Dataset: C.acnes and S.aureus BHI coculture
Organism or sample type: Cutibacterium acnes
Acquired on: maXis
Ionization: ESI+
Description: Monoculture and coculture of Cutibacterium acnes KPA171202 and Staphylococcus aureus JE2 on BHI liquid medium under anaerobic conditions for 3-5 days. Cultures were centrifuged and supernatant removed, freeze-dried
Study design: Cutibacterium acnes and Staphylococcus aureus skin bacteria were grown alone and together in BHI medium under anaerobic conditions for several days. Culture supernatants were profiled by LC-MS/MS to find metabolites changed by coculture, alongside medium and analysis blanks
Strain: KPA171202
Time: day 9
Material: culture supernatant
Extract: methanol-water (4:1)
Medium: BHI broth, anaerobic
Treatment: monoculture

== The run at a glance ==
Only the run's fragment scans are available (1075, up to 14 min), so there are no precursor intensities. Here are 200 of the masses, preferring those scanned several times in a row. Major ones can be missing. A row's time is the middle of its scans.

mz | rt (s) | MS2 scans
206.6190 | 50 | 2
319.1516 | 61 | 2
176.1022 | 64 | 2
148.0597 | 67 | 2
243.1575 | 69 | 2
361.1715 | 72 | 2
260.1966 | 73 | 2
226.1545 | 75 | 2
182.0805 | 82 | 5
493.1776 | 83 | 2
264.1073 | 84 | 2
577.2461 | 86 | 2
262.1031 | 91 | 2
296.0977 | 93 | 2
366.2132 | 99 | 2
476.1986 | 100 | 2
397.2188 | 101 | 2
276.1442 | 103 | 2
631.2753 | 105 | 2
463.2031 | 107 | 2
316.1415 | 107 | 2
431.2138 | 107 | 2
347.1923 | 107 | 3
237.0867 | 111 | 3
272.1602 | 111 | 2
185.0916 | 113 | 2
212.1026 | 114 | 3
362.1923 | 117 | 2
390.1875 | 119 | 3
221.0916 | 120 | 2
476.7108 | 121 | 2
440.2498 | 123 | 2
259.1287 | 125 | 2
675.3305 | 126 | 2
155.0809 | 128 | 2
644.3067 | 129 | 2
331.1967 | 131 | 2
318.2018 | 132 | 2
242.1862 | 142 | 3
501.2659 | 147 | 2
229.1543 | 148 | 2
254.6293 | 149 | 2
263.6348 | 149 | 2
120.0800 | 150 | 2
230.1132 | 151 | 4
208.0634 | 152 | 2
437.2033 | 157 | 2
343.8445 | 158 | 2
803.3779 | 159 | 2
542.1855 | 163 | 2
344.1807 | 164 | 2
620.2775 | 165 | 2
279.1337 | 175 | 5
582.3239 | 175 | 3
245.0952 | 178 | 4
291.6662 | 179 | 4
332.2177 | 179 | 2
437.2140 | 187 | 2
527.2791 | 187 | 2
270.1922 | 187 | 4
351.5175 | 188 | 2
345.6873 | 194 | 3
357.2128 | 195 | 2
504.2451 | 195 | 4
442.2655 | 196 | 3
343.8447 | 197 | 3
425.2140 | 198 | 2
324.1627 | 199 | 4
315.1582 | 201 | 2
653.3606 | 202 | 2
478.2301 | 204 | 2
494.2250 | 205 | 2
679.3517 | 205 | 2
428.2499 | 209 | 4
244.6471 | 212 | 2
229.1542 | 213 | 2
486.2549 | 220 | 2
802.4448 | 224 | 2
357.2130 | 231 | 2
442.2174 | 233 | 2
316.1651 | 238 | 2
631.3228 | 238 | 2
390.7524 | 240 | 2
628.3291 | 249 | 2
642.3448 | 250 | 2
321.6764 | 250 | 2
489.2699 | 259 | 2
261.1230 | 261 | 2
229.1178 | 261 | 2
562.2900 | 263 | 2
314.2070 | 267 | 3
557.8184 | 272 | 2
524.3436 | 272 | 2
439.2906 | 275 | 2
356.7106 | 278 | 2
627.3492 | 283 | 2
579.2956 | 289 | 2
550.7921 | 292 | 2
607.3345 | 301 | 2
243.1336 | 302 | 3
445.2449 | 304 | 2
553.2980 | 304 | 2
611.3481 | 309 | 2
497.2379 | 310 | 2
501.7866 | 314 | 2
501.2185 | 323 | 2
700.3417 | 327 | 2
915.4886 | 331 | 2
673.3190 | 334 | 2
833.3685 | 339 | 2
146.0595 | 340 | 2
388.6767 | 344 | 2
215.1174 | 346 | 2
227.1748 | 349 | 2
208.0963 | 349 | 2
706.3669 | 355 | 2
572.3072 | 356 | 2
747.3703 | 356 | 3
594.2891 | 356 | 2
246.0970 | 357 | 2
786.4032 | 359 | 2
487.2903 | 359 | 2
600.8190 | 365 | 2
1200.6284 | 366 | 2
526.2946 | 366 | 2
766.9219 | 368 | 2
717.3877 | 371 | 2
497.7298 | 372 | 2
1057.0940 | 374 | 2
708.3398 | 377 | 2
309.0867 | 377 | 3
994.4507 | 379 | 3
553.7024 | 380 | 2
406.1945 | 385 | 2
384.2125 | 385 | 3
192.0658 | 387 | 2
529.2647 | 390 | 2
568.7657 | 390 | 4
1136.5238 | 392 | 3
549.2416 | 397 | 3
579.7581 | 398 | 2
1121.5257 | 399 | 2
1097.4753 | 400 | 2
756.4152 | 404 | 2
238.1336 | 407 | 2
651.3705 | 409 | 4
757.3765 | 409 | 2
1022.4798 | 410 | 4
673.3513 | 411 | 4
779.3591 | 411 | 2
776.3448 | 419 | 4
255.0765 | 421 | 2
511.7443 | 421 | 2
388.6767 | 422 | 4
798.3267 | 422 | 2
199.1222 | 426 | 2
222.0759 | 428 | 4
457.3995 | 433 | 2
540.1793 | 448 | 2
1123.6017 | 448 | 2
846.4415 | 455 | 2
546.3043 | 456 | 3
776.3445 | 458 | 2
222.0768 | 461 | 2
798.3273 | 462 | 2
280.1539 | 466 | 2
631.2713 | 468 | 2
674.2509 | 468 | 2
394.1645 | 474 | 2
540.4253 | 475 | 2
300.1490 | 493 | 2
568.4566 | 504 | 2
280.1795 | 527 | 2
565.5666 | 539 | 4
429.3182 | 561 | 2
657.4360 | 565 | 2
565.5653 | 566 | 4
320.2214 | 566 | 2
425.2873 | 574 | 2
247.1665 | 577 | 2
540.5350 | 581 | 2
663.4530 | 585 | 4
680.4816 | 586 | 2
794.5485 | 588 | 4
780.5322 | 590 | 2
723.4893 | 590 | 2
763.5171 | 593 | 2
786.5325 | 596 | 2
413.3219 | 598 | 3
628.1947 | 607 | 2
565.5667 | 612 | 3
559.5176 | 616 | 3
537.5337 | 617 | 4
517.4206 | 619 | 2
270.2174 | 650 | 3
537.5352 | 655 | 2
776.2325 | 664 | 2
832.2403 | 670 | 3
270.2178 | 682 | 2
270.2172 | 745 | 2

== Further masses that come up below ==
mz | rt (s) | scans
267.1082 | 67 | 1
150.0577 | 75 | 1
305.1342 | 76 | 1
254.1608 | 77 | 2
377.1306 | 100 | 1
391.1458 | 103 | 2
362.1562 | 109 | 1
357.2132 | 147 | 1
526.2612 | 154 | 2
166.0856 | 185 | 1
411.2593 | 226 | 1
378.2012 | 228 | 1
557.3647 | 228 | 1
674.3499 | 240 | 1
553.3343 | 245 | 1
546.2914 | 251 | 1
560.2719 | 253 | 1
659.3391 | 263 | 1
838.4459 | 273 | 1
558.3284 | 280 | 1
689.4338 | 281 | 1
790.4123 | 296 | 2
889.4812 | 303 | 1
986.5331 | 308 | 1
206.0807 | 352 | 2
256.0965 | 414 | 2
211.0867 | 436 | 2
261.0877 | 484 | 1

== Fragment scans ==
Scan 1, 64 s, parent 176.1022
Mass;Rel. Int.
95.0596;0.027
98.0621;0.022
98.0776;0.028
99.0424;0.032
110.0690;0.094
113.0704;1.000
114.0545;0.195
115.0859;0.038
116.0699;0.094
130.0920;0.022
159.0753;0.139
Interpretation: C6H13N3O3, seen as [M+H]+. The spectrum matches Citrulline, N=C(O)NCCCC(N)C(=O)O (MSI level 2).
Peaks:
  159.0753: C6H11N2O3+ (loss of NH3)
  116.0699: C5H10NO2+ from *CCCC(N)C(=O)O
  115.0859: C5H11N2O+ (loss of CH3NO2)
  114.0545: C5H8NO2+ (loss of CH6N2O)
  113.0704: C5H9N2O+ (loss of CH5NO2)

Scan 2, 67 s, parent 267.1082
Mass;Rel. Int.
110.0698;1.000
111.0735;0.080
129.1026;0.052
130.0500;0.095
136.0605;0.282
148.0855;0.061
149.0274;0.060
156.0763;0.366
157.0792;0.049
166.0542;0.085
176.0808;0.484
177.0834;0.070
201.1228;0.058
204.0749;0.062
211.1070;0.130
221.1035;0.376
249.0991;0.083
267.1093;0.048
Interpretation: Tentatively O=C1CCC(C(=O)NC(Cc2cnc[nH]2)C(=O)O)N1 or a related isomer (C11H14N4O4, [M+H]+). Estimated probability 0.55. Likely class: Carboxylic acids and derivatives. This scan alone may not settle the call.
Peaks:
  267.1093: C11H15N4O4+ precursor
  211.1070: C10H15N2O3+ (loss of CN2O)
  204.0749: C10H10N3O2+ (loss of CH5NO2)
  176.0808: C9H10N3O+ (loss of C2H5NO3)
  156.0763: C6H10N3O2+
  148.0855: C8H10N3+
  136.0605: C4H10NO4+
  130.0500: C5H8NO3+
  110.0698: C5H8N3+

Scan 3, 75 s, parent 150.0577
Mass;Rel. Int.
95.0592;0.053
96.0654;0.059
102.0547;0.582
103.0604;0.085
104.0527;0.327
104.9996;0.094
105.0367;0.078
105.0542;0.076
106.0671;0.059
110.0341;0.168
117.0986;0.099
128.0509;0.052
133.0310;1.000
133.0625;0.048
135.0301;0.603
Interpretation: Likely Methionine, CSCCC(N)C(=O)O (C5H11NO2S, [M+H]+). Estimated probability 0.78.
Peaks:
  133.0310: C5H9O2S+ (loss of NH3)
  106.0671: C4H12NS+ (loss of CO2)
  105.0367: C4H9OS+ (loss of CH3NO)
  104.9996: C3H5O2S+ (loss of C2H7N)
  104.0527: C4H10NS+ (loss of CH2O2)
  102.0547: C4H8NO2+ (loss of CH4S)
Possible structures for C5H11NO2S [M+H]+ (probability):
  Methionine, CSCCC(N)C(=O)O: 78%
  not listed: 22%

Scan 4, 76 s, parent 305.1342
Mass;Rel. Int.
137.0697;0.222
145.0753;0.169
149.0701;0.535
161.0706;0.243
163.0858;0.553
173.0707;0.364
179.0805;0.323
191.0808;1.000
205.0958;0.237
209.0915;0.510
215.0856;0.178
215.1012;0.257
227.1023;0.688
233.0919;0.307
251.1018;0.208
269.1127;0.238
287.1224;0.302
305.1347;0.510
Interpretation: C12H20N2O7, [M+H]+: Deoxyfructosazine or an isomer (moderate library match). OCC(O)C(O)Cc1cnc(C(O)C(O)C(O)CO)cn1. Belongs to Diazines.
Peaks:
  305.1347: C12H21N2O7+ precursor
  287.1224: C12H19N2O6+ (loss of H2O)
  269.1127: C12H17N2O5+ (loss of 2 H2O)
  233.0919: C12H13N2O3+
  227.1023: C10H15N2O4+ (loss of C2H6O3)
  215.1012: C9H15N2O4+ (loss of C3H6O3)
  209.0915: C10H13N2O3+
  191.0808: C10H11N2O2+
  179.0805: C9H11N2O2+
  173.0707: C10H9N2O+
  163.0858: C9H11N2O+
  161.0706: C9H9N2O+
  149.0701: C8H9N2O+
  145.0753: C9H9N2+
  137.0697: C7H9N2O+

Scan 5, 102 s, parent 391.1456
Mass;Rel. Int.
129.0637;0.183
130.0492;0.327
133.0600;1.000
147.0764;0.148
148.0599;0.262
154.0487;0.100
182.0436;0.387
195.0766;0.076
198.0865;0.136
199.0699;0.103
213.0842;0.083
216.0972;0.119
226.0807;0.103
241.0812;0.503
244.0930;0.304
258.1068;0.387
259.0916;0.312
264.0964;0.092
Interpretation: Tentatively Glu-Glu-Asn, NC(=O)CC(NC(=O)C(CCC(=O)O)NC(=O)C(N)CCC(=O)O)C(=O)O or a related isomer (C14H22N4O9, [M+H]+). Estimated probability 0.51.
Peaks:
  264.0964: C12H14N3O4+
  259.0916: C10H15N2O6+
  258.1068: C10H16N3O5+
  244.0930: C11H16O6+•
  241.0812: C10H13N2O5+
  226.0807: C9H12N3O4+
  216.0972: C8H14N3O4+
  199.0699: C8H11N2O4+
  198.0865: C8H12N3O3+
  182.0436: C8H8NO4+
  154.0487: C7H8NO3+
  148.0599: C5H10NO4+
  147.0764: C5H11N2O3+
  133.0600: C4H9N2O3+
  130.0492: C5H8NO3+

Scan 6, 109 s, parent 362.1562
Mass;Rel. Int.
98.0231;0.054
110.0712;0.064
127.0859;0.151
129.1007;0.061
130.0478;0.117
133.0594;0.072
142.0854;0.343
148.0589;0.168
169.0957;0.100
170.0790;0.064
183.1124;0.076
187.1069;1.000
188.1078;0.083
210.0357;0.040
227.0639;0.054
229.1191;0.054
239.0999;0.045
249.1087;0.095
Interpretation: Tentatively Asp-Val-Glu, CC(C)C(NC(=O)C(N)CC(=O)O)C(=O)NC(CCC(=O)O)C(=O)O or a related isomer (C14H23N3O8, [M+H]+). Estimated probability 0.51.
Peaks:
  187.1069: C8H15N2O3+
  183.1124: C9H15N2O2+
  169.0957: C8H13N2O2+
  148.0589: C5H10NO4+
  142.0854: C7H12NO2+
  133.0594: C4H9N2O3+
  129.1007: C6H13N2O+
  127.0859: C6H11N2O+
  110.0712: C5H8N3+
  98.0231: C4H4NO2+
Possible structures for C14H23N3O8 [M+H]+ (probability):
  Asp-Val-Glu, CC(C)C(NC(=O)C(N)CC(=O)O)C(=O)NC(CCC(=O)O)C(=O)O: 33%
  not listed: 67%

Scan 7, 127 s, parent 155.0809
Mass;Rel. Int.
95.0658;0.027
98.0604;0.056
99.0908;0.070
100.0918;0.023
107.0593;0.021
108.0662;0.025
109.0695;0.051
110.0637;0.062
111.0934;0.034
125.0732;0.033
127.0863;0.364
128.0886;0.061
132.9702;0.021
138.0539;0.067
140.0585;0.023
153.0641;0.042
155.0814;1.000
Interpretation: Tentatively Cyclo-prolylglycine, O=C1NCC(=O)N2CCCC12 or a related isomer (C7H10N2O2, [M+H]+). This scan alone may not settle the call. Estimated probability 0.63.
Peaks:
  155.0814: C7H11N2O2+ precursor
  138.0539: C7H8NO2+ (loss of NH3)
  127.0863: C6H11N2O+ (loss of CO)
  107.0593: C6H7N2+ (loss of CH4O2)
  99.0908: C5H11N2+ (loss of C2O2)
  98.0604: C5H8NO+ (loss of C2H3NO)

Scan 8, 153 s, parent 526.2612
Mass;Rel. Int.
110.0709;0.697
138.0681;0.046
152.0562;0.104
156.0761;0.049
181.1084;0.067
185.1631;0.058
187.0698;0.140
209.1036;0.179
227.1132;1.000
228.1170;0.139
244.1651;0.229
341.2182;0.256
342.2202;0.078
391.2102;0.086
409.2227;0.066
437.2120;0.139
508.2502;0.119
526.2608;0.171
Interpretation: Tentatively CC(C)CC(NC(=O)CNC(=O)C(N)CCC(=O)O)C(=O)NC(Cc1cnc[nH]1)C(=O)NC(C)C(=O)O or a related isomer (C22H35N7O8, [M+H]+). Estimated probability 0.52.
Peaks:
  526.2608: C22H36N7O8+ precursor
  508.2502: C22H34N7O7+ (loss of H2O)
  437.2120: C19H29N6O6+ (loss of C3H7NO2)
  244.1651: C11H22N3O3+
  227.1132: C9H15N4O3+
  209.1036: C11H15NO3+•
  187.0698: C7H11N2O4+
  185.1631: C10H21N2O+
  156.0761: C6H10N3O2+
  152.0562: C5H6N5O+
  110.0709: C5H8N3+
Possible structures for C22H35N7O8 [M+H]+ (probability):
  CC(C)CC(NC(=O)CNC(=O)C(N)CCC(=O)O)C(=O)NC(Cc1cnc[nH]1)C(=O)NC(C)C(=O)O: 24%
  CCC(C)C(NC(=O)CNC(=O)C(N)CCC(=O)O)C(=O)NC(Cc1cnc[nH]1)C(=O)NC(C)C(=O)O (in silico): 3%
  not listed: 73%

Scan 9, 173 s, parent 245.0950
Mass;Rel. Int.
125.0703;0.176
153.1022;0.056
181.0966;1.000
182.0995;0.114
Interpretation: Tentatively Cyclo(L-Pro-OMet), C[S+]([O-])CCC1NC(=O)C2CCCN2C1=O or a related isomer (C10H16N2O3S, [M+H]+). Estimated probability 0.63. Likely class: Carboxylic acids and derivatives.
Peaks:
  181.0966: C9H13N2O2+ (loss of CH4OS)
  153.1022: C8H13N2O+ (loss of C2H4O2S)
  125.0703: C6H9N2O+

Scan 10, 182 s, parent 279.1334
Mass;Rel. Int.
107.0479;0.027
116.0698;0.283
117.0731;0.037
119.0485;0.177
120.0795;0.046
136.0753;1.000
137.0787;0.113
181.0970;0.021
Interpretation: Tentative: tyrosyl-proline (C14H18N2O4, [M+H]+), NC(Cc1ccc(O)cc1)C(=O)N1CCCC1C(=O)O, or a close isomer. Compound class: Carboxylic acids and derivatives.
Peaks:
  136.0753: C8H10NO+
  120.0795: C8H10N+
  119.0485: C8H7O+
  116.0698: C5H10NO2+

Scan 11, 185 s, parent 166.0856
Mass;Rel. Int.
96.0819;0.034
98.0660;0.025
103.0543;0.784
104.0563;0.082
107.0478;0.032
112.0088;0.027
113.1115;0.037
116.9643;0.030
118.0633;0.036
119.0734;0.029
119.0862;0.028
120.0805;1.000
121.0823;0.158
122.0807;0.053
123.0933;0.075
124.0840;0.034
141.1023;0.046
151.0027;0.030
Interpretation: Tentatively Phenylalanine, NC(Cc1ccccc1)C(=O)O (C9H11NO2, [M+H]+). This scan alone may not settle the call. Estimated probability 0.63.
Peaks:
  120.0805: C8H10N+ (loss of CH2O2)
  103.0543: C8H7+ (loss of CH5NO2)
Possible structures for C9H11NO2 [M+H]+ (probability):
  Phenylalanine, NC(Cc1ccccc1)C(=O)O: 63%
  not listed: 37%

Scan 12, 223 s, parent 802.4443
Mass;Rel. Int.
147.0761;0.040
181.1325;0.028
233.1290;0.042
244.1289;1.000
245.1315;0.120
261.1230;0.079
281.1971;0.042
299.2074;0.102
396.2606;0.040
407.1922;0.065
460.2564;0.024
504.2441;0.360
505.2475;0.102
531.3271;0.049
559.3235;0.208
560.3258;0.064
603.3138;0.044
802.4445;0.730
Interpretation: Tentatively CC(NC(=O)C(N)CCCCN)C(=O)NC(C(=O)N1CCCC1C(=O)NC(Cc1ccc(O)cc1)C(=O)N1CCCC1C(=O)NC(CCC(N)=O)C(=O)O)C(C)C or a related isomer (C38H59N9O10, [M+H]+). Estimated probability 0.52.
Peaks:
  802.4445: C38H60N9O10+ precursor
  261.1230: C14H17N2O3+

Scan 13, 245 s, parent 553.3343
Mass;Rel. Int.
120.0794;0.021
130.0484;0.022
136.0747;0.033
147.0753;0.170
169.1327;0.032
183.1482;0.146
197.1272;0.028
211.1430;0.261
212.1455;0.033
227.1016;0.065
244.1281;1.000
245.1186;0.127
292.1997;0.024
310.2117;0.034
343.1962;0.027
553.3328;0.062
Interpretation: Tentatively CC(C)CC(N)C(=O)N1CCCC1C(=O)NC(C(=O)N1CCCC1C(=O)NC(CCC(N)=O)C(=O)O)C(C)C or a related isomer (C26H44N6O7, [M+H]+). Estimated probability 0.53.
Peaks:
  553.3328: C26H45N6O7+ precursor
  244.1281: C10H18N3O4+
  227.1016: C10H15N2O4+
  211.1430: C11H19N2O2+
  183.1482: C10H19N2O+
  147.0753: C5H11N2O3+

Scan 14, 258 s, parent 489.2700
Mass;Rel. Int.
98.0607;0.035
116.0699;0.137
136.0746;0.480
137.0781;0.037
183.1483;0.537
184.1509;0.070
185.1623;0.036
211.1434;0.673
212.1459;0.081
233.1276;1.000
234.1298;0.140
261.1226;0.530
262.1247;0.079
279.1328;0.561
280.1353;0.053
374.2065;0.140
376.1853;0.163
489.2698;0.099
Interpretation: Tentatively CC(C)CC(N)C(=O)N1CCCC1C(=O)NC(Cc1ccc(O)cc1)C(=O)N1CCCC1C(=O)O or a related isomer (C25H36N4O6, [M+H]+). Estimated probability 0.53.
Peaks:
  489.2698: C25H37N4O6+ precursor
  376.1853: C19H26N3O5+
  374.2065: C20H28N3O4+
  279.1328: C14H19N2O4+
  261.1226: C14H17N2O3+
  233.1276: C13H17N2O2+
  211.1434: C11H19N2O2+
  183.1483: C10H19N2O+
  136.0746: C8H10NO+
  116.0699: C5H10NO2+
Possible structures for C25H36N4O6 [M+H]+ (probability):
  CC(C)CC(N)C(=O)N1CCCC1C(=O)NC(Cc1ccc(O)cc1)C(=O)N1CCCC1C(=O)O: 34%
  CCC(C)C(N)C(=O)N1CCCC1C(=O)NC(Cc1ccc(O)cc1)C(=O)N1CCCC1C(=O)O (in silico): 6%
  not listed: 60%

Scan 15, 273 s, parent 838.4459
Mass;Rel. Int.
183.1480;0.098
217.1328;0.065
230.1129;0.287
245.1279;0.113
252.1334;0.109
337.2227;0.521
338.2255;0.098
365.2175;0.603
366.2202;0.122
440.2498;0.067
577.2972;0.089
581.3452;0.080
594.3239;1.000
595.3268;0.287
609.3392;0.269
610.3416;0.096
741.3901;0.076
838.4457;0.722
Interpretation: Tentatively CCC(C)C(NC(=O)C1CCCN1C(=O)CNC(=O)C1CCCN1C(=O)C(Cc1ccccc1)NC(=O)C1CCCN1)C(=O)N1CCCC1C(=O)NC(CC(N)=O)C(=O)O or a related isomer (C41H59N9O10, [M+H]+). Estimated probability 0.52. Likely class: Peptidomimetics.
Peaks:
  838.4457: C41H60N9O10+ precursor
  741.3901: C36H53N8O9+ (loss of C5H7NO)
  252.1334: C12H18N3O3+
  245.1279: C14H17N2O2+
  217.1328: C13H17N2O+
  183.1480: C10H19N2O+

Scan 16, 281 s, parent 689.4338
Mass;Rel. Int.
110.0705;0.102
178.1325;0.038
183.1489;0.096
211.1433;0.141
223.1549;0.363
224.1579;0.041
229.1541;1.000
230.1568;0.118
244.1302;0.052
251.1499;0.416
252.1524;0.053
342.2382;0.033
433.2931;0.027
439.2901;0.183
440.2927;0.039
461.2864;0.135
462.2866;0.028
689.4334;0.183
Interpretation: Tentatively CC(C)CC(NC(=O)C1CCCN1C(=O)C(CC(C)C)NC(=O)C1CCCN1C(=O)C(CC(C)C)NC(=O)C(N)Cc1cnc[nH]1)C(=O)O or a related isomer (C34H56N8O7, [M+H]+). Estimated probability 0.51.
Peaks:
  689.4334: C34H57N8O7+ precursor
  229.1541: C11H21N2O3+
  223.1549: C11H19N4O+
  211.1433: C11H19N2O2+
  183.1489: C10H19N2O+
  110.0705: C5H8N3+
Possible structures for C34H56N8O7 [M+H]+ (probability):
  CC(C)CC(NC(=O)C1CCCN1C(=O)C(CC(C)C)NC(=O)C1CCCN1C(=O)C(CC(C)C)NC(=O)C(N)Cc1cnc[nH]1)C(=O)O: 31%
  CC(C)CC(N)C(=O)NC(Cc1cnc[nH]1)C(=O)NC(CC(C)C)C(=O)N1CCCC1C(=O)NC(CC(C)C)C(=O)N1CCCC1C(=O)O: 4%
  not listed: 65%

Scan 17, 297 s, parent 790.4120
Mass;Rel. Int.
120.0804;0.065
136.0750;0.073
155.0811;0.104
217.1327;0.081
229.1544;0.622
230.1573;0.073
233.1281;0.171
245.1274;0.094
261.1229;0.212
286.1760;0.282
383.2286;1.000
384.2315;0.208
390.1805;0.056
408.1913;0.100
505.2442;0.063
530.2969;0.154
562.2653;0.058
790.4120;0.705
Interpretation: [M+H]+ of C41H55N7O9; probably CCC(C)C(NC(=O)C1CCCN1C(=O)CNC(=O)C1CCCN1C(=O)C(Cc1ccccc1)NC(=O)C1CCCN1C(=O)C(N)Cc1ccc(O)cc1)C(=O)O or a near isomer. Estimated probability 0.72.
Peaks:
  790.4120: C41H56N7O9+ precursor
  286.1760: C14H20N7+
  261.1229: C14H17N2O3+
  245.1274: C14H17N2O2+
  233.1281: C13H17N2O2+
  229.1544: C11H21N2O3+
  217.1327: C13H17N2O+
  155.0811: C7H11N2O2+
  136.0750: C8H10NO+
  120.0804: C8H10N+

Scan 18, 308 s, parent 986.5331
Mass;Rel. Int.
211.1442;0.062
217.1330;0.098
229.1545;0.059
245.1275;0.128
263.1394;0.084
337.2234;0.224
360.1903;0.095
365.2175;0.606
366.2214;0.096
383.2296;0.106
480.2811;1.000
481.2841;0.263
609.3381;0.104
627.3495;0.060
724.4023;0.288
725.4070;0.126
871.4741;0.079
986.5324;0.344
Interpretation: Tentatively CCC(C)C(NC(=O)C1CCCN1C(=O)CNC(=O)C1CCCN1C(=O)C(Cc1ccccc1)NC(=O)C1CCCN1C(=O)C(Cc1ccc(O)cc1)NC(=O)C(N)C(C)C)C(=O)N1CCCC1C(=O)O or a related isomer (C51H71N9O11, [M+H]+). Estimated probability 0.53.
Peaks:
  986.5324: C51H72N9O11+ precursor
  245.1275: C14H17N2O2+
  229.1545: C11H21N2O3+
  217.1330: C13H17N2O+

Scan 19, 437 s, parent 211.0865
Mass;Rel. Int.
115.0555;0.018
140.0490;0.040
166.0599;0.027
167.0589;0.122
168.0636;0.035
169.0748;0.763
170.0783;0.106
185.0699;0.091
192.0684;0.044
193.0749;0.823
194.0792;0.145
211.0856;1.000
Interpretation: Putatively 1-acetyl beta carboline (C13H10N2O, [M+H]+): c1ccc2[nH]c3c(C(C)=O)nccc3c2c1. Belongs to Alkaloids and derivatives > Harmala alkaloids.
Peaks:
  211.0856: C13H11N2O+ precursor
  193.0749: C13H9N2+ (loss of H2O)
  185.0699: C11H9N2O+ (loss of C2H2)
  169.0748: C11H9N2+ (loss of C2H2O)
  167.0589: C11H7N2+ (loss of C2H4O)

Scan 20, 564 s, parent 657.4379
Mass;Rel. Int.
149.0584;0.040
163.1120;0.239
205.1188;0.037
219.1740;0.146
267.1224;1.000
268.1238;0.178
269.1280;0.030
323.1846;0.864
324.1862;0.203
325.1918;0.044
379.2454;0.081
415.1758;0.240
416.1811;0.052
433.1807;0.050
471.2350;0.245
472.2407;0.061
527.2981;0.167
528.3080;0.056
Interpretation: Tentatively CC(C)(C)c1cc(CCC(=O)OCC(CO)(CO)COC(=O)CCc2cc(C(C)(C)C)c(O)c(C(C)(C)C)c2)cc(C(C)(C)C)c1O (C39H60O8, [M+H]+). Estimated probability 0.64. Likely class: Benzene and substituted derivatives.
Peaks:
  527.2981: C31H43O7+
  471.2350: C27H35O7+
  379.2454: C22H35O5+
  323.1846: C18H27O5+
  267.1224: C14H19O5+
  219.1740: C15H23O+
  149.0584: C9H9O2+
Possible structures for C39H60O8 [M+H]+ (probability):
  CC(C)(C)c1cc(CCC(=O)OCC(CO)(CO)COC(=O)CCc2cc(C(C)(C)C)c(O)c(C(C)(C)C)c2)cc(C(C)(C)C)c1O: 64%
  CC(C)(C)c1cc(CCC(=O)OCC(C)(COC(=O)CCc2cc(C(C)(C)C)c(O)c(C(C)(C)C)c2)C(O)O)cc(C(C)(C)C)c1O: 7%
  not listed: 29%

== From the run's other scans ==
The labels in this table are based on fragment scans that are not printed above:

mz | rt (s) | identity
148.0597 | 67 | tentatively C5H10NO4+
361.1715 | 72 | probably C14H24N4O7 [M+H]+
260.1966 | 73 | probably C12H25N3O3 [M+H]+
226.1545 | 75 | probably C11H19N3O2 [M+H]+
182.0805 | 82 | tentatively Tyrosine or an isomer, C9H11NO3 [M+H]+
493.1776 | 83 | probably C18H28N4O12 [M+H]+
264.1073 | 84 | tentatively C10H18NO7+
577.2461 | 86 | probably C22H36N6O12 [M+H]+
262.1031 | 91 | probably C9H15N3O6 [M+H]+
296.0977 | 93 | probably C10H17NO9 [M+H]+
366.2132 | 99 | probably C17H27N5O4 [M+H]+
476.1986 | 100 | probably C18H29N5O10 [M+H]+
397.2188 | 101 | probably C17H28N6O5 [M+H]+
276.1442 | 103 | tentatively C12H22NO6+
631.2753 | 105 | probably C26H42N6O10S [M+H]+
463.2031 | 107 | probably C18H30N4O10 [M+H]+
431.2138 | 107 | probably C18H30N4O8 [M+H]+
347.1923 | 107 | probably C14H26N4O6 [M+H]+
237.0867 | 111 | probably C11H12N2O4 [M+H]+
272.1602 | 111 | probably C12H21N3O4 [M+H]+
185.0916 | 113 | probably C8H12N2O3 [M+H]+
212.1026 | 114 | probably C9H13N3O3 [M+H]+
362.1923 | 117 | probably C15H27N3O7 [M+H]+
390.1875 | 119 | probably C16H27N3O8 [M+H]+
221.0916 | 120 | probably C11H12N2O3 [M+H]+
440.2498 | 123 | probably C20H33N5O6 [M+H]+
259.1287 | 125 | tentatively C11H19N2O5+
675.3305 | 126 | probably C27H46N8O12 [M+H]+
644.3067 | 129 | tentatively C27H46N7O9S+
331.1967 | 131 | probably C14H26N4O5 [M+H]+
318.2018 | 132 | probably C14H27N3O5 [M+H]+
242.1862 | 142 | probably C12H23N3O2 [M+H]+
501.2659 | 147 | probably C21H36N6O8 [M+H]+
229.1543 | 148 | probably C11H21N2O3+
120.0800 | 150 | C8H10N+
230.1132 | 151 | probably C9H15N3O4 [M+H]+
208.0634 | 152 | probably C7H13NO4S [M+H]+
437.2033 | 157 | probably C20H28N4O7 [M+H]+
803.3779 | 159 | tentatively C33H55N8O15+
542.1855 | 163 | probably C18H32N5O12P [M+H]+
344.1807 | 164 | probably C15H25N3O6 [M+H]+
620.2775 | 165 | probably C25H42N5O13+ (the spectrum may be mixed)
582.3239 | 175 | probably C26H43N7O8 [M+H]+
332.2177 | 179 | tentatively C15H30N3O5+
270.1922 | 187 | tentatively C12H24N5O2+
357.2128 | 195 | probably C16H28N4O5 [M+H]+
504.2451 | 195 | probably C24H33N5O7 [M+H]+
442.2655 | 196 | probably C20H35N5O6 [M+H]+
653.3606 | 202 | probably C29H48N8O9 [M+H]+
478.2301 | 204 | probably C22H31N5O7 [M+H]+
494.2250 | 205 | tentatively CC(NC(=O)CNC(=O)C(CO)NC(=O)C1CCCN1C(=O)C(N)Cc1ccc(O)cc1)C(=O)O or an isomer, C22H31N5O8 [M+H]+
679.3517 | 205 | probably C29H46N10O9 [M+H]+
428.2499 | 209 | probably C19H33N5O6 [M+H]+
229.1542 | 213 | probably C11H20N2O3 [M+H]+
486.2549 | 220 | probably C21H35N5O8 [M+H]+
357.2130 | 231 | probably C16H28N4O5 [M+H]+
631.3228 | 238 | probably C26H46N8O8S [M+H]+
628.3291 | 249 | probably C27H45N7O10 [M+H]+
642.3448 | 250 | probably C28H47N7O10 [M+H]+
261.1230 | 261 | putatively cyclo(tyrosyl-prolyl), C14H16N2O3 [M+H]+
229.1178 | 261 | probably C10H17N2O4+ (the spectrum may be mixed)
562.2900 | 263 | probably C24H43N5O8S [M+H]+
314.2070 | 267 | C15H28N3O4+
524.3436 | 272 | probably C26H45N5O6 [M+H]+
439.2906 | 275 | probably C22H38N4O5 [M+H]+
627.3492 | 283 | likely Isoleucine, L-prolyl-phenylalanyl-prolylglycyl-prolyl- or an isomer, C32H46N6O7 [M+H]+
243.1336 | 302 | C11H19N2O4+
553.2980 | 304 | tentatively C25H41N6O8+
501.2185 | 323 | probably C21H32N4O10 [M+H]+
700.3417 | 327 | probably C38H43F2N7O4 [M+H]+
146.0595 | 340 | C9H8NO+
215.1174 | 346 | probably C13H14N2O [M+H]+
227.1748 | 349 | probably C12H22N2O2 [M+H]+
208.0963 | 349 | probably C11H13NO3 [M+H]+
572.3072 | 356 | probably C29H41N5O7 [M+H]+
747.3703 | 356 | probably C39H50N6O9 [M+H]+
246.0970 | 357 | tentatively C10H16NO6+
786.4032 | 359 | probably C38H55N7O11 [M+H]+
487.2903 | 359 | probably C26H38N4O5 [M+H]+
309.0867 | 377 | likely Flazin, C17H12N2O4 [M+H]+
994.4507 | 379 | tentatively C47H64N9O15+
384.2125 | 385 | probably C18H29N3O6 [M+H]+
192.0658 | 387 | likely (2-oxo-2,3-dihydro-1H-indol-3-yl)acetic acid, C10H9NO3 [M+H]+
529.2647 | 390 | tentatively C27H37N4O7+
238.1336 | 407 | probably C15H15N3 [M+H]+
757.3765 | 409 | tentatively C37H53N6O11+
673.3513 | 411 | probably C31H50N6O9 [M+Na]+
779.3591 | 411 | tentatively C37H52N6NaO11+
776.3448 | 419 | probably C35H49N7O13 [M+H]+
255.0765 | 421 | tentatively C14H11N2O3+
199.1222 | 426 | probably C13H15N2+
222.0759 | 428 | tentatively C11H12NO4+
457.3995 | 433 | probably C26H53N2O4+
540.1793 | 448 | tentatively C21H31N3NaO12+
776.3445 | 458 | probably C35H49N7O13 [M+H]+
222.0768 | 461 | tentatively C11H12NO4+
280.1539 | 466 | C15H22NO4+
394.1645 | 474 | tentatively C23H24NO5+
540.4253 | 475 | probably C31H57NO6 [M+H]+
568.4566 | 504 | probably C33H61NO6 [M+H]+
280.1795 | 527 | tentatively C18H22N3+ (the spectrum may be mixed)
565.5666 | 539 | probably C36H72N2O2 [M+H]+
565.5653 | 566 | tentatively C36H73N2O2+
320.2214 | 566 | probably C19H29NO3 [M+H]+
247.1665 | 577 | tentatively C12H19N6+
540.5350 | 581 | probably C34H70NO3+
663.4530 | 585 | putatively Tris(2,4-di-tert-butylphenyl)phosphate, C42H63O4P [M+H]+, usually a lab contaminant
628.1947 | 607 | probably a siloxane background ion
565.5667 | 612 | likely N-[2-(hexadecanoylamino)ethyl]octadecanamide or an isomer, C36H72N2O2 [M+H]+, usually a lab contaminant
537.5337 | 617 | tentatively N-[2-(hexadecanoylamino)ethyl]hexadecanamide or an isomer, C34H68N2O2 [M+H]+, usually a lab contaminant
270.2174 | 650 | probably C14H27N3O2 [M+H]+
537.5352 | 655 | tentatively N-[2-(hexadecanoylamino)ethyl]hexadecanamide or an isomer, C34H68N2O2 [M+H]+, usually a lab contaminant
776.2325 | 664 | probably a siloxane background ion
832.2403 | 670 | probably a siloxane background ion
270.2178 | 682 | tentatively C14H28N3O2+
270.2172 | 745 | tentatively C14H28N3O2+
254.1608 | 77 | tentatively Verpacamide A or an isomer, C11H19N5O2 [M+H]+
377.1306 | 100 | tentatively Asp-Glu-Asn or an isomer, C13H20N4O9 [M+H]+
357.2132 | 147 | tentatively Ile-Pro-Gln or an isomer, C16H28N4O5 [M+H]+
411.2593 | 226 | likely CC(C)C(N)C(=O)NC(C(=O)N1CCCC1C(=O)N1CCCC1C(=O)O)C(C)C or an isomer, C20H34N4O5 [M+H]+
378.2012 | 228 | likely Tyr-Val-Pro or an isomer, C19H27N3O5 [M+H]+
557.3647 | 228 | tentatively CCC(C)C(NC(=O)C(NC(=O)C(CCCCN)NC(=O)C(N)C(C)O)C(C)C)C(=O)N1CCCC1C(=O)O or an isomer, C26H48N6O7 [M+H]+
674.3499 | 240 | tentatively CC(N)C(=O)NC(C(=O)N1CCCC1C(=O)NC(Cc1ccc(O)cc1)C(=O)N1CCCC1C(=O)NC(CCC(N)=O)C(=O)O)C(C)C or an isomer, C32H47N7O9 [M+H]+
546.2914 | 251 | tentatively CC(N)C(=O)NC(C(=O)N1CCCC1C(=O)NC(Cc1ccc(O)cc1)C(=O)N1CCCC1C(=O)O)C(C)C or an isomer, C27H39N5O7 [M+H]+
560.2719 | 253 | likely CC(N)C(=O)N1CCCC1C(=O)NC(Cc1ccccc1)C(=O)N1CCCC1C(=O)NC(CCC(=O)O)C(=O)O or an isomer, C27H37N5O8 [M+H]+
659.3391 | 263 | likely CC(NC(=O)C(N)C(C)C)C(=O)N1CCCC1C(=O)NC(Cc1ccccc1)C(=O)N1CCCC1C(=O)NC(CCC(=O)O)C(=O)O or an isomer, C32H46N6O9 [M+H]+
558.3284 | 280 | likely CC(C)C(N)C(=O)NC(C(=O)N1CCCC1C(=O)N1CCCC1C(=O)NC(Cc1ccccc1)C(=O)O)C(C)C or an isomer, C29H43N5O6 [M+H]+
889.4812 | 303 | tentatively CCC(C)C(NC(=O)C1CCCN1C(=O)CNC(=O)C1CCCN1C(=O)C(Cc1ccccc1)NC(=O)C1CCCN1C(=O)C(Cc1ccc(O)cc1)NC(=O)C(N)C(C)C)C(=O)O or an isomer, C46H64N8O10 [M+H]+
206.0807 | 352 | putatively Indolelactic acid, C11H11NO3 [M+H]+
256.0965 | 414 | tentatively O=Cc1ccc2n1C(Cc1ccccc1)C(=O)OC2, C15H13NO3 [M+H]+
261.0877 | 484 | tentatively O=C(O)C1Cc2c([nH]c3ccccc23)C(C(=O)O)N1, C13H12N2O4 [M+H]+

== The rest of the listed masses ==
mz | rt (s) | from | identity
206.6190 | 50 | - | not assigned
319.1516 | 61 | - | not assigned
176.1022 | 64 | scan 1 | putatively Citrulline, C6H13N3O3 [M+H]+
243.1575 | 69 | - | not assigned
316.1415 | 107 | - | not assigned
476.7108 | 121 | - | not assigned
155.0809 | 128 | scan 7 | tentatively Cyclo-prolylglycine or an isomer, C7H10N2O2 [M+H]+
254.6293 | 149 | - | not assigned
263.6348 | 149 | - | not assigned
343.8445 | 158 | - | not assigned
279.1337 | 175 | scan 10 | tentatively tyrosyl-proline or an isomer, C14H18N2O4 [M+H]+
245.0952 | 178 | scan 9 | tentatively Cyclo(L-Pro-OMet) or an isomer, C10H16N2O3S [M+H]+
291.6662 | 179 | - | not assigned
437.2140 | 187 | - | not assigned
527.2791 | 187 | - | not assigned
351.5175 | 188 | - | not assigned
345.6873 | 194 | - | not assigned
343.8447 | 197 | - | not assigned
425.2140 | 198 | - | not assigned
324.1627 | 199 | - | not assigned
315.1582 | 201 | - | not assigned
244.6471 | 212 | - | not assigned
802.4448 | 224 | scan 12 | tentatively CC(NC(=O)C(N)CCCCN)C(=O)NC(C(=O)N1CCCC1C(=O)NC(Cc1ccc(O)cc1)C(=O)N1CCCC1C(=O)NC(CCC(N)=O)C(=O)O)C(C)C or an isomer, C38H59N9O10 [M+H]+
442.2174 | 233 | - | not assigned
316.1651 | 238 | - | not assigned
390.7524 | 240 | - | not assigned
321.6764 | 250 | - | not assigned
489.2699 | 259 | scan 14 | tentatively CC(C)CC(N)C(=O)N1CCCC1C(=O)NC(Cc1ccc(O)cc1)C(=O)N1CCCC1C(=O)O or an isomer, C25H36N4O6 [M+H]+
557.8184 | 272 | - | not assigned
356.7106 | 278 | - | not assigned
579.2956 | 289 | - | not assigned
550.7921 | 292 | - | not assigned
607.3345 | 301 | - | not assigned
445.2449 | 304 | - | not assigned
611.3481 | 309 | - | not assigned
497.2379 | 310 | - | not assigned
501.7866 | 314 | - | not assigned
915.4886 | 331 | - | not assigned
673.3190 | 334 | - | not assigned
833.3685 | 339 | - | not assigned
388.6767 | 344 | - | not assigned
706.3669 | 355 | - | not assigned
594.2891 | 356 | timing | probably [M+Na]+ of the molecule that gives 572.3072 (C29H41N5O7)
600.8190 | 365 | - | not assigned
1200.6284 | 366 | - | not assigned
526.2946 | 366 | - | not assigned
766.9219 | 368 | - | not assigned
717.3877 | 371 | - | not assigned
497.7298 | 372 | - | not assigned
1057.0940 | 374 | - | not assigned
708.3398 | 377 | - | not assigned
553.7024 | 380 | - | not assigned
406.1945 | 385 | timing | probably [M+Na]+ of the molecule that gives 384.2125 (C18H29N3O6)
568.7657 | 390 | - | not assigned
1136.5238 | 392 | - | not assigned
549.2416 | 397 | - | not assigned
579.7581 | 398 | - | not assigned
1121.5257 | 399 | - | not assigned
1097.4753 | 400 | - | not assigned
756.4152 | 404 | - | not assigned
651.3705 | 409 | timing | probably [M+H]+ of the molecule that gives 673.3513 (C31H50N6O9)
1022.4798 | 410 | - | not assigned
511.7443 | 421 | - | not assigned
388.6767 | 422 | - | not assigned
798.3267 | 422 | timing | probably [M+Na]+ of the molecule that gives 776.3448 (C35H49N7O13)
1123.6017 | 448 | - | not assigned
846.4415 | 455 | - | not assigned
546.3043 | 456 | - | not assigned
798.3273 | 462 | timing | probably [M+Na]+ of the molecule that gives 776.3445 (C35H49N7O13)
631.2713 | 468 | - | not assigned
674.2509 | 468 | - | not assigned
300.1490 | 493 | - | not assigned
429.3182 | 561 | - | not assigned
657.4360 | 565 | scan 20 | tentatively CC(C)(C)c1cc(CCC(=O)OCC(CO)(CO)COC(=O)CCc2cc(C(C)(C)C)c(O)c(C(C)(C)C)c2)cc(C(C)(C)C)c1O, C39H60O8 [M+H]+, usually a lab contaminant
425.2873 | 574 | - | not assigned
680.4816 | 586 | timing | probably [M+NH4]+ of the molecule that gives 663.4530 (putatively Tris(2,4-di-tert-butylphenyl)phosphate), usually a lab contaminant
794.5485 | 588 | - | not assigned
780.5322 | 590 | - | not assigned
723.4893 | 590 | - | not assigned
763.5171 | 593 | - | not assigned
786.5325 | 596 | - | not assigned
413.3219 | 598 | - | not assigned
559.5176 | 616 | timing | probably [M+Na]+ of the molecule that gives 537.5337 (tentatively N-[2-(hexadecanoylamino)ethyl]hexadecanamide or an isomer), usually a lab contaminant
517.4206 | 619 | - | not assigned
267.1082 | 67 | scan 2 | tentatively O=C1CCC(C(=O)NC(Cc2cnc[nH]2)C(=O)O)N1 or an isomer, C11H14N4O4 [M+H]+
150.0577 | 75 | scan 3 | likely Methionine, C5H11NO2S [M+H]+
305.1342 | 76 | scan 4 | tentatively Deoxyfructosazine or an isomer, C12H20N2O7 [M+H]+
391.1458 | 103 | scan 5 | tentatively Glu-Glu-Asn or an isomer, C14H22N4O9 [M+H]+
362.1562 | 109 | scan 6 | tentatively Asp-Val-Glu or an isomer, C14H23N3O8 [M+H]+
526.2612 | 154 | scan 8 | tentatively CC(C)CC(NC(=O)CNC(=O)C(N)CCC(=O)O)C(=O)NC(Cc1cnc[nH]1)C(=O)NC(C)C(=O)O or an isomer, C22H35N7O8 [M+H]+
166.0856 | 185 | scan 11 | tentatively Phenylalanine, C9H11NO2 [M+H]+
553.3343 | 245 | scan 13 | tentatively CC(C)CC(N)C(=O)N1CCCC1C(=O)NC(C(=O)N1CCCC1C(=O)NC(CCC(N)=O)C(=O)O)C(C)C or an isomer, C26H44N6O7 [M+H]+
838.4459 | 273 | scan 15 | tentatively CCC(C)C(NC(=O)C1CCCN1C(=O)CNC(=O)C1CCCN1C(=O)C(Cc1ccccc1)NC(=O)C1CCCN1)C(=O)N1CCCC1C(=O)NC(CC(N)=O)C(=O)O or an isomer, C41H59N9O10 [M+H]+
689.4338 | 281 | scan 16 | tentatively CC(C)CC(NC(=O)C1CCCN1C(=O)C(CC(C)C)NC(=O)C1CCCN1C(=O)C(CC(C)C)NC(=O)C(N)Cc1cnc[nH]1)C(=O)O or an isomer, C34H56N8O7 [M+H]+
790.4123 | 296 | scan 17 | likely CCC(C)C(NC(=O)C1CCCN1C(=O)CNC(=O)C1CCCN1C(=O)C(Cc1ccccc1)NC(=O)C1CCCN1C(=O)C(N)Cc1ccc(O)cc1)C(=O)O or an isomer, C41H55N7O9 [M+H]+
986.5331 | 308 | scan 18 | tentatively CCC(C)C(NC(=O)C1CCCN1C(=O)CNC(=O)C1CCCN1C(=O)C(Cc1ccccc1)NC(=O)C1CCCN1C(=O)C(Cc1ccc(O)cc1)NC(=O)C(N)C(C)C)C(=O)N1CCCC1C(=O)O or an isomer, C51H71N9O11 [M+H]+
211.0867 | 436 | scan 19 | putatively 1-acetyl beta carboline, C13H10N2O [M+H]+

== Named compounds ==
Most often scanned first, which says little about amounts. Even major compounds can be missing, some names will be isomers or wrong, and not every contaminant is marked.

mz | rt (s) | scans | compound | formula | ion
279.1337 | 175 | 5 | tentatively tyrosyl-proline or an isomer | C14H18N2O4 | [M+H]+
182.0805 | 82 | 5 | tentatively Tyrosine or an isomer | C9H11NO3 | [M+H]+
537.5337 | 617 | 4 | tentatively N-[2-(hexadecanoylamino)ethyl]hexadecanamide or an isomer, usually a lab contaminant | C34H68N2O2 | [M+H]+
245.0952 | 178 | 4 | tentatively Cyclo(L-Pro-OMet) or an isomer | C10H16N2O3S | [M+H]+
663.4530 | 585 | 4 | putatively Tris(2,4-di-tert-butylphenyl)phosphate, usually a lab contaminant | C42H63O4P | [M+H]+
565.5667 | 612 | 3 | likely N-[2-(hexadecanoylamino)ethyl]octadecanamide or an isomer, usually a lab contaminant | C36H72N2O2 | [M+H]+
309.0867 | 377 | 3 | likely Flazin | C17H12N2O4 | [M+H]+
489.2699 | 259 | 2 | tentatively CC(C)CC(N)C(=O)N1CCCC1C(=O)NC(Cc1ccc(O)cc1)C(=O)N1CCCC1C(=O)O or an isomer | C25H36N4O6 | [M+H]+
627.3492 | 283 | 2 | likely Isoleucine, L-prolyl-phenylalanyl-prolylglycyl-prolyl- or an isomer | C32H46N6O7 | [M+H]+
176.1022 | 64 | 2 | putatively Citrulline | C6H13N3O3 | [M+H]+
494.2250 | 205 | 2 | tentatively CC(NC(=O)CNC(=O)C(CO)NC(=O)C1CCCN1C(=O)C(N)Cc1ccc(O)cc1)C(=O)O or an isomer | C22H31N5O8 | [M+H]+
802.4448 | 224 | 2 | tentatively CC(NC(=O)C(N)CCCCN)C(=O)NC(C(=O)N1CCCC1C(=O)NC(Cc1ccc(O)cc1)C(=O)N1CCCC1C(=O)NC(CCC(N)=O)C(=O)O)C(C)C or an isomer | C38H59N9O10 | [M+H]+
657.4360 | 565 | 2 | tentatively CC(C)(C)c1cc(CCC(=O)OCC(CO)(CO)COC(=O)CCc2cc(C(C)(C)C)c(O)c(C(C)(C)C)c2)cc(C(C)(C)C)c1O, usually a lab contaminant | C39H60O8 | [M+H]+
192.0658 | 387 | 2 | likely (2-oxo-2,3-dihydro-1H-indol-3-yl)acetic acid | C10H9NO3 | [M+H]+
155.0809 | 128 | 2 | tentatively Cyclo-prolylglycine or an isomer | C7H10N2O2 | [M+H]+
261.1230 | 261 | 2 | putatively cyclo(tyrosyl-prolyl) | C14H16N2O3 | [M+H]+
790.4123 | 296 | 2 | likely CCC(C)C(NC(=O)C1CCCN1C(=O)CNC(=O)C1CCCN1C(=O)C(Cc1ccccc1)NC(=O)C1CCCN1C(=O)C(N)Cc1ccc(O)cc1)C(=O)O or an isomer | C41H55N7O9 | [M+H]+
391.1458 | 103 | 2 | tentatively Glu-Glu-Asn or an isomer | C14H22N4O9 | [M+H]+
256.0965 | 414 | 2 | tentatively O=Cc1ccc2n1C(Cc1ccccc1)C(=O)OC2 | C15H13NO3 | [M+H]+
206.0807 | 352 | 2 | putatively Indolelactic acid | C11H11NO3 | [M+H]+
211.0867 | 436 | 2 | putatively 1-acetyl beta carboline | C13H10N2O | [M+H]+
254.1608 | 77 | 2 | tentatively Verpacamide A or an isomer | C11H19N5O2 | [M+H]+
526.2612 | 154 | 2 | tentatively CC(C)CC(NC(=O)CNC(=O)C(N)CCC(=O)O)C(=O)NC(Cc1cnc[nH]1)C(=O)NC(C)C(=O)O or an isomer | C22H35N7O8 | [M+H]+
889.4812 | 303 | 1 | tentatively CCC(C)C(NC(=O)C1CCCN1C(=O)CNC(=O)C1CCCN1C(=O)C(Cc1ccccc1)NC(=O)C1CCCN1C(=O)C(Cc1ccc(O)cc1)NC(=O)C(N)C(C)C)C(=O)O or an isomer | C46H64N8O10 | [M+H]+
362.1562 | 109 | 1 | tentatively Asp-Val-Glu or an isomer | C14H23N3O8 | [M+H]+
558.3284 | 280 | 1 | likely CC(C)C(N)C(=O)NC(C(=O)N1CCCC1C(=O)N1CCCC1C(=O)NC(Cc1ccccc1)C(=O)O)C(C)C or an isomer | C29H43N5O6 | [M+H]+
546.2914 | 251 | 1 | tentatively CC(N)C(=O)NC(C(=O)N1CCCC1C(=O)NC(Cc1ccc(O)cc1)C(=O)N1CCCC1C(=O)O)C(C)C or an isomer | C27H39N5O7 | [M+H]+
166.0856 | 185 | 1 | tentatively Phenylalanine | C9H11NO2 | [M+H]+
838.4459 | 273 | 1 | tentatively CCC(C)C(NC(=O)C1CCCN1C(=O)CNC(=O)C1CCCN1C(=O)C(Cc1ccccc1)NC(=O)C1CCCN1)C(=O)N1CCCC1C(=O)NC(CC(N)=O)C(=O)O or an isomer | C41H59N9O10 | [M+H]+
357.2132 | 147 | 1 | tentatively Ile-Pro-Gln or an isomer | C16H28N4O5 | [M+H]+
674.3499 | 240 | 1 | tentatively CC(N)C(=O)NC(C(=O)N1CCCC1C(=O)NC(Cc1ccc(O)cc1)C(=O)N1CCCC1C(=O)NC(CCC(N)=O)C(=O)O)C(C)C or an isomer | C32H47N7O9 | [M+H]+
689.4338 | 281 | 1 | tentatively CC(C)CC(NC(=O)C1CCCN1C(=O)C(CC(C)C)NC(=O)C1CCCN1C(=O)C(CC(C)C)NC(=O)C(N)Cc1cnc[nH]1)C(=O)O or an isomer | C34H56N8O7 | [M+H]+
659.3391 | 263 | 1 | likely CC(NC(=O)C(N)C(C)C)C(=O)N1CCCC1C(=O)NC(Cc1ccccc1)C(=O)N1CCCC1C(=O)NC(CCC(=O)O)C(=O)O or an isomer | C32H46N6O9 | [M+H]+
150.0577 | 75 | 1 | likely Methionine | C5H11NO2S | [M+H]+
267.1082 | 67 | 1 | tentatively O=C1CCC(C(=O)NC(Cc2cnc[nH]2)C(=O)O)N1 or an isomer | C11H14N4O4 | [M+H]+
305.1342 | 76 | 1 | tentatively Deoxyfructosazine or an isomer | C12H20N2O7 | [M+H]+
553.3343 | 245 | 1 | tentatively CC(C)CC(N)C(=O)N1CCCC1C(=O)NC(C(=O)N1CCCC1C(=O)NC(CCC(N)=O)C(=O)O)C(C)C or an isomer | C26H44N6O7 | [M+H]+
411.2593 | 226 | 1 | likely CC(C)C(N)C(=O)NC(C(=O)N1CCCC1C(=O)N1CCCC1C(=O)O)C(C)C or an isomer | C20H34N4O5 | [M+H]+
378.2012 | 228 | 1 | likely Tyr-Val-Pro or an isomer | C19H27N3O5 | [M+H]+
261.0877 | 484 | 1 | tentatively O=C(O)C1Cc2c([nH]c3ccccc23)C(C(=O)O)N1 | C13H12N2O4 | [M+H]+
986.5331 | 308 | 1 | tentatively CCC(C)C(NC(=O)C1CCCN1C(=O)CNC(=O)C1CCCN1C(=O)C(Cc1ccccc1)NC(=O)C1CCCN1C(=O)C(Cc1ccc(O)cc1)NC(=O)C(N)C(C)C)C(=O)N1CCCC1C(=O)O or an isomer | C51H71N9O11 | [M+H]+
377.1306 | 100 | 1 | tentatively Asp-Glu-Asn or an isomer | C13H20N4O9 | [M+H]+
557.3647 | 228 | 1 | tentatively CCC(C)C(NC(=O)C(NC(=O)C(CCCCN)NC(=O)C(N)C(C)O)C(C)C)C(=O)N1CCCC1C(=O)O or an isomer | C26H48N6O7 | [M+H]+
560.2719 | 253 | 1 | likely CC(N)C(=O)N1CCCC1C(=O)NC(Cc1ccccc1)C(=O)N1CCCC1C(=O)NC(CCC(=O)O)C(=O)O or an isomer | C27H37N5O8 | [M+H]+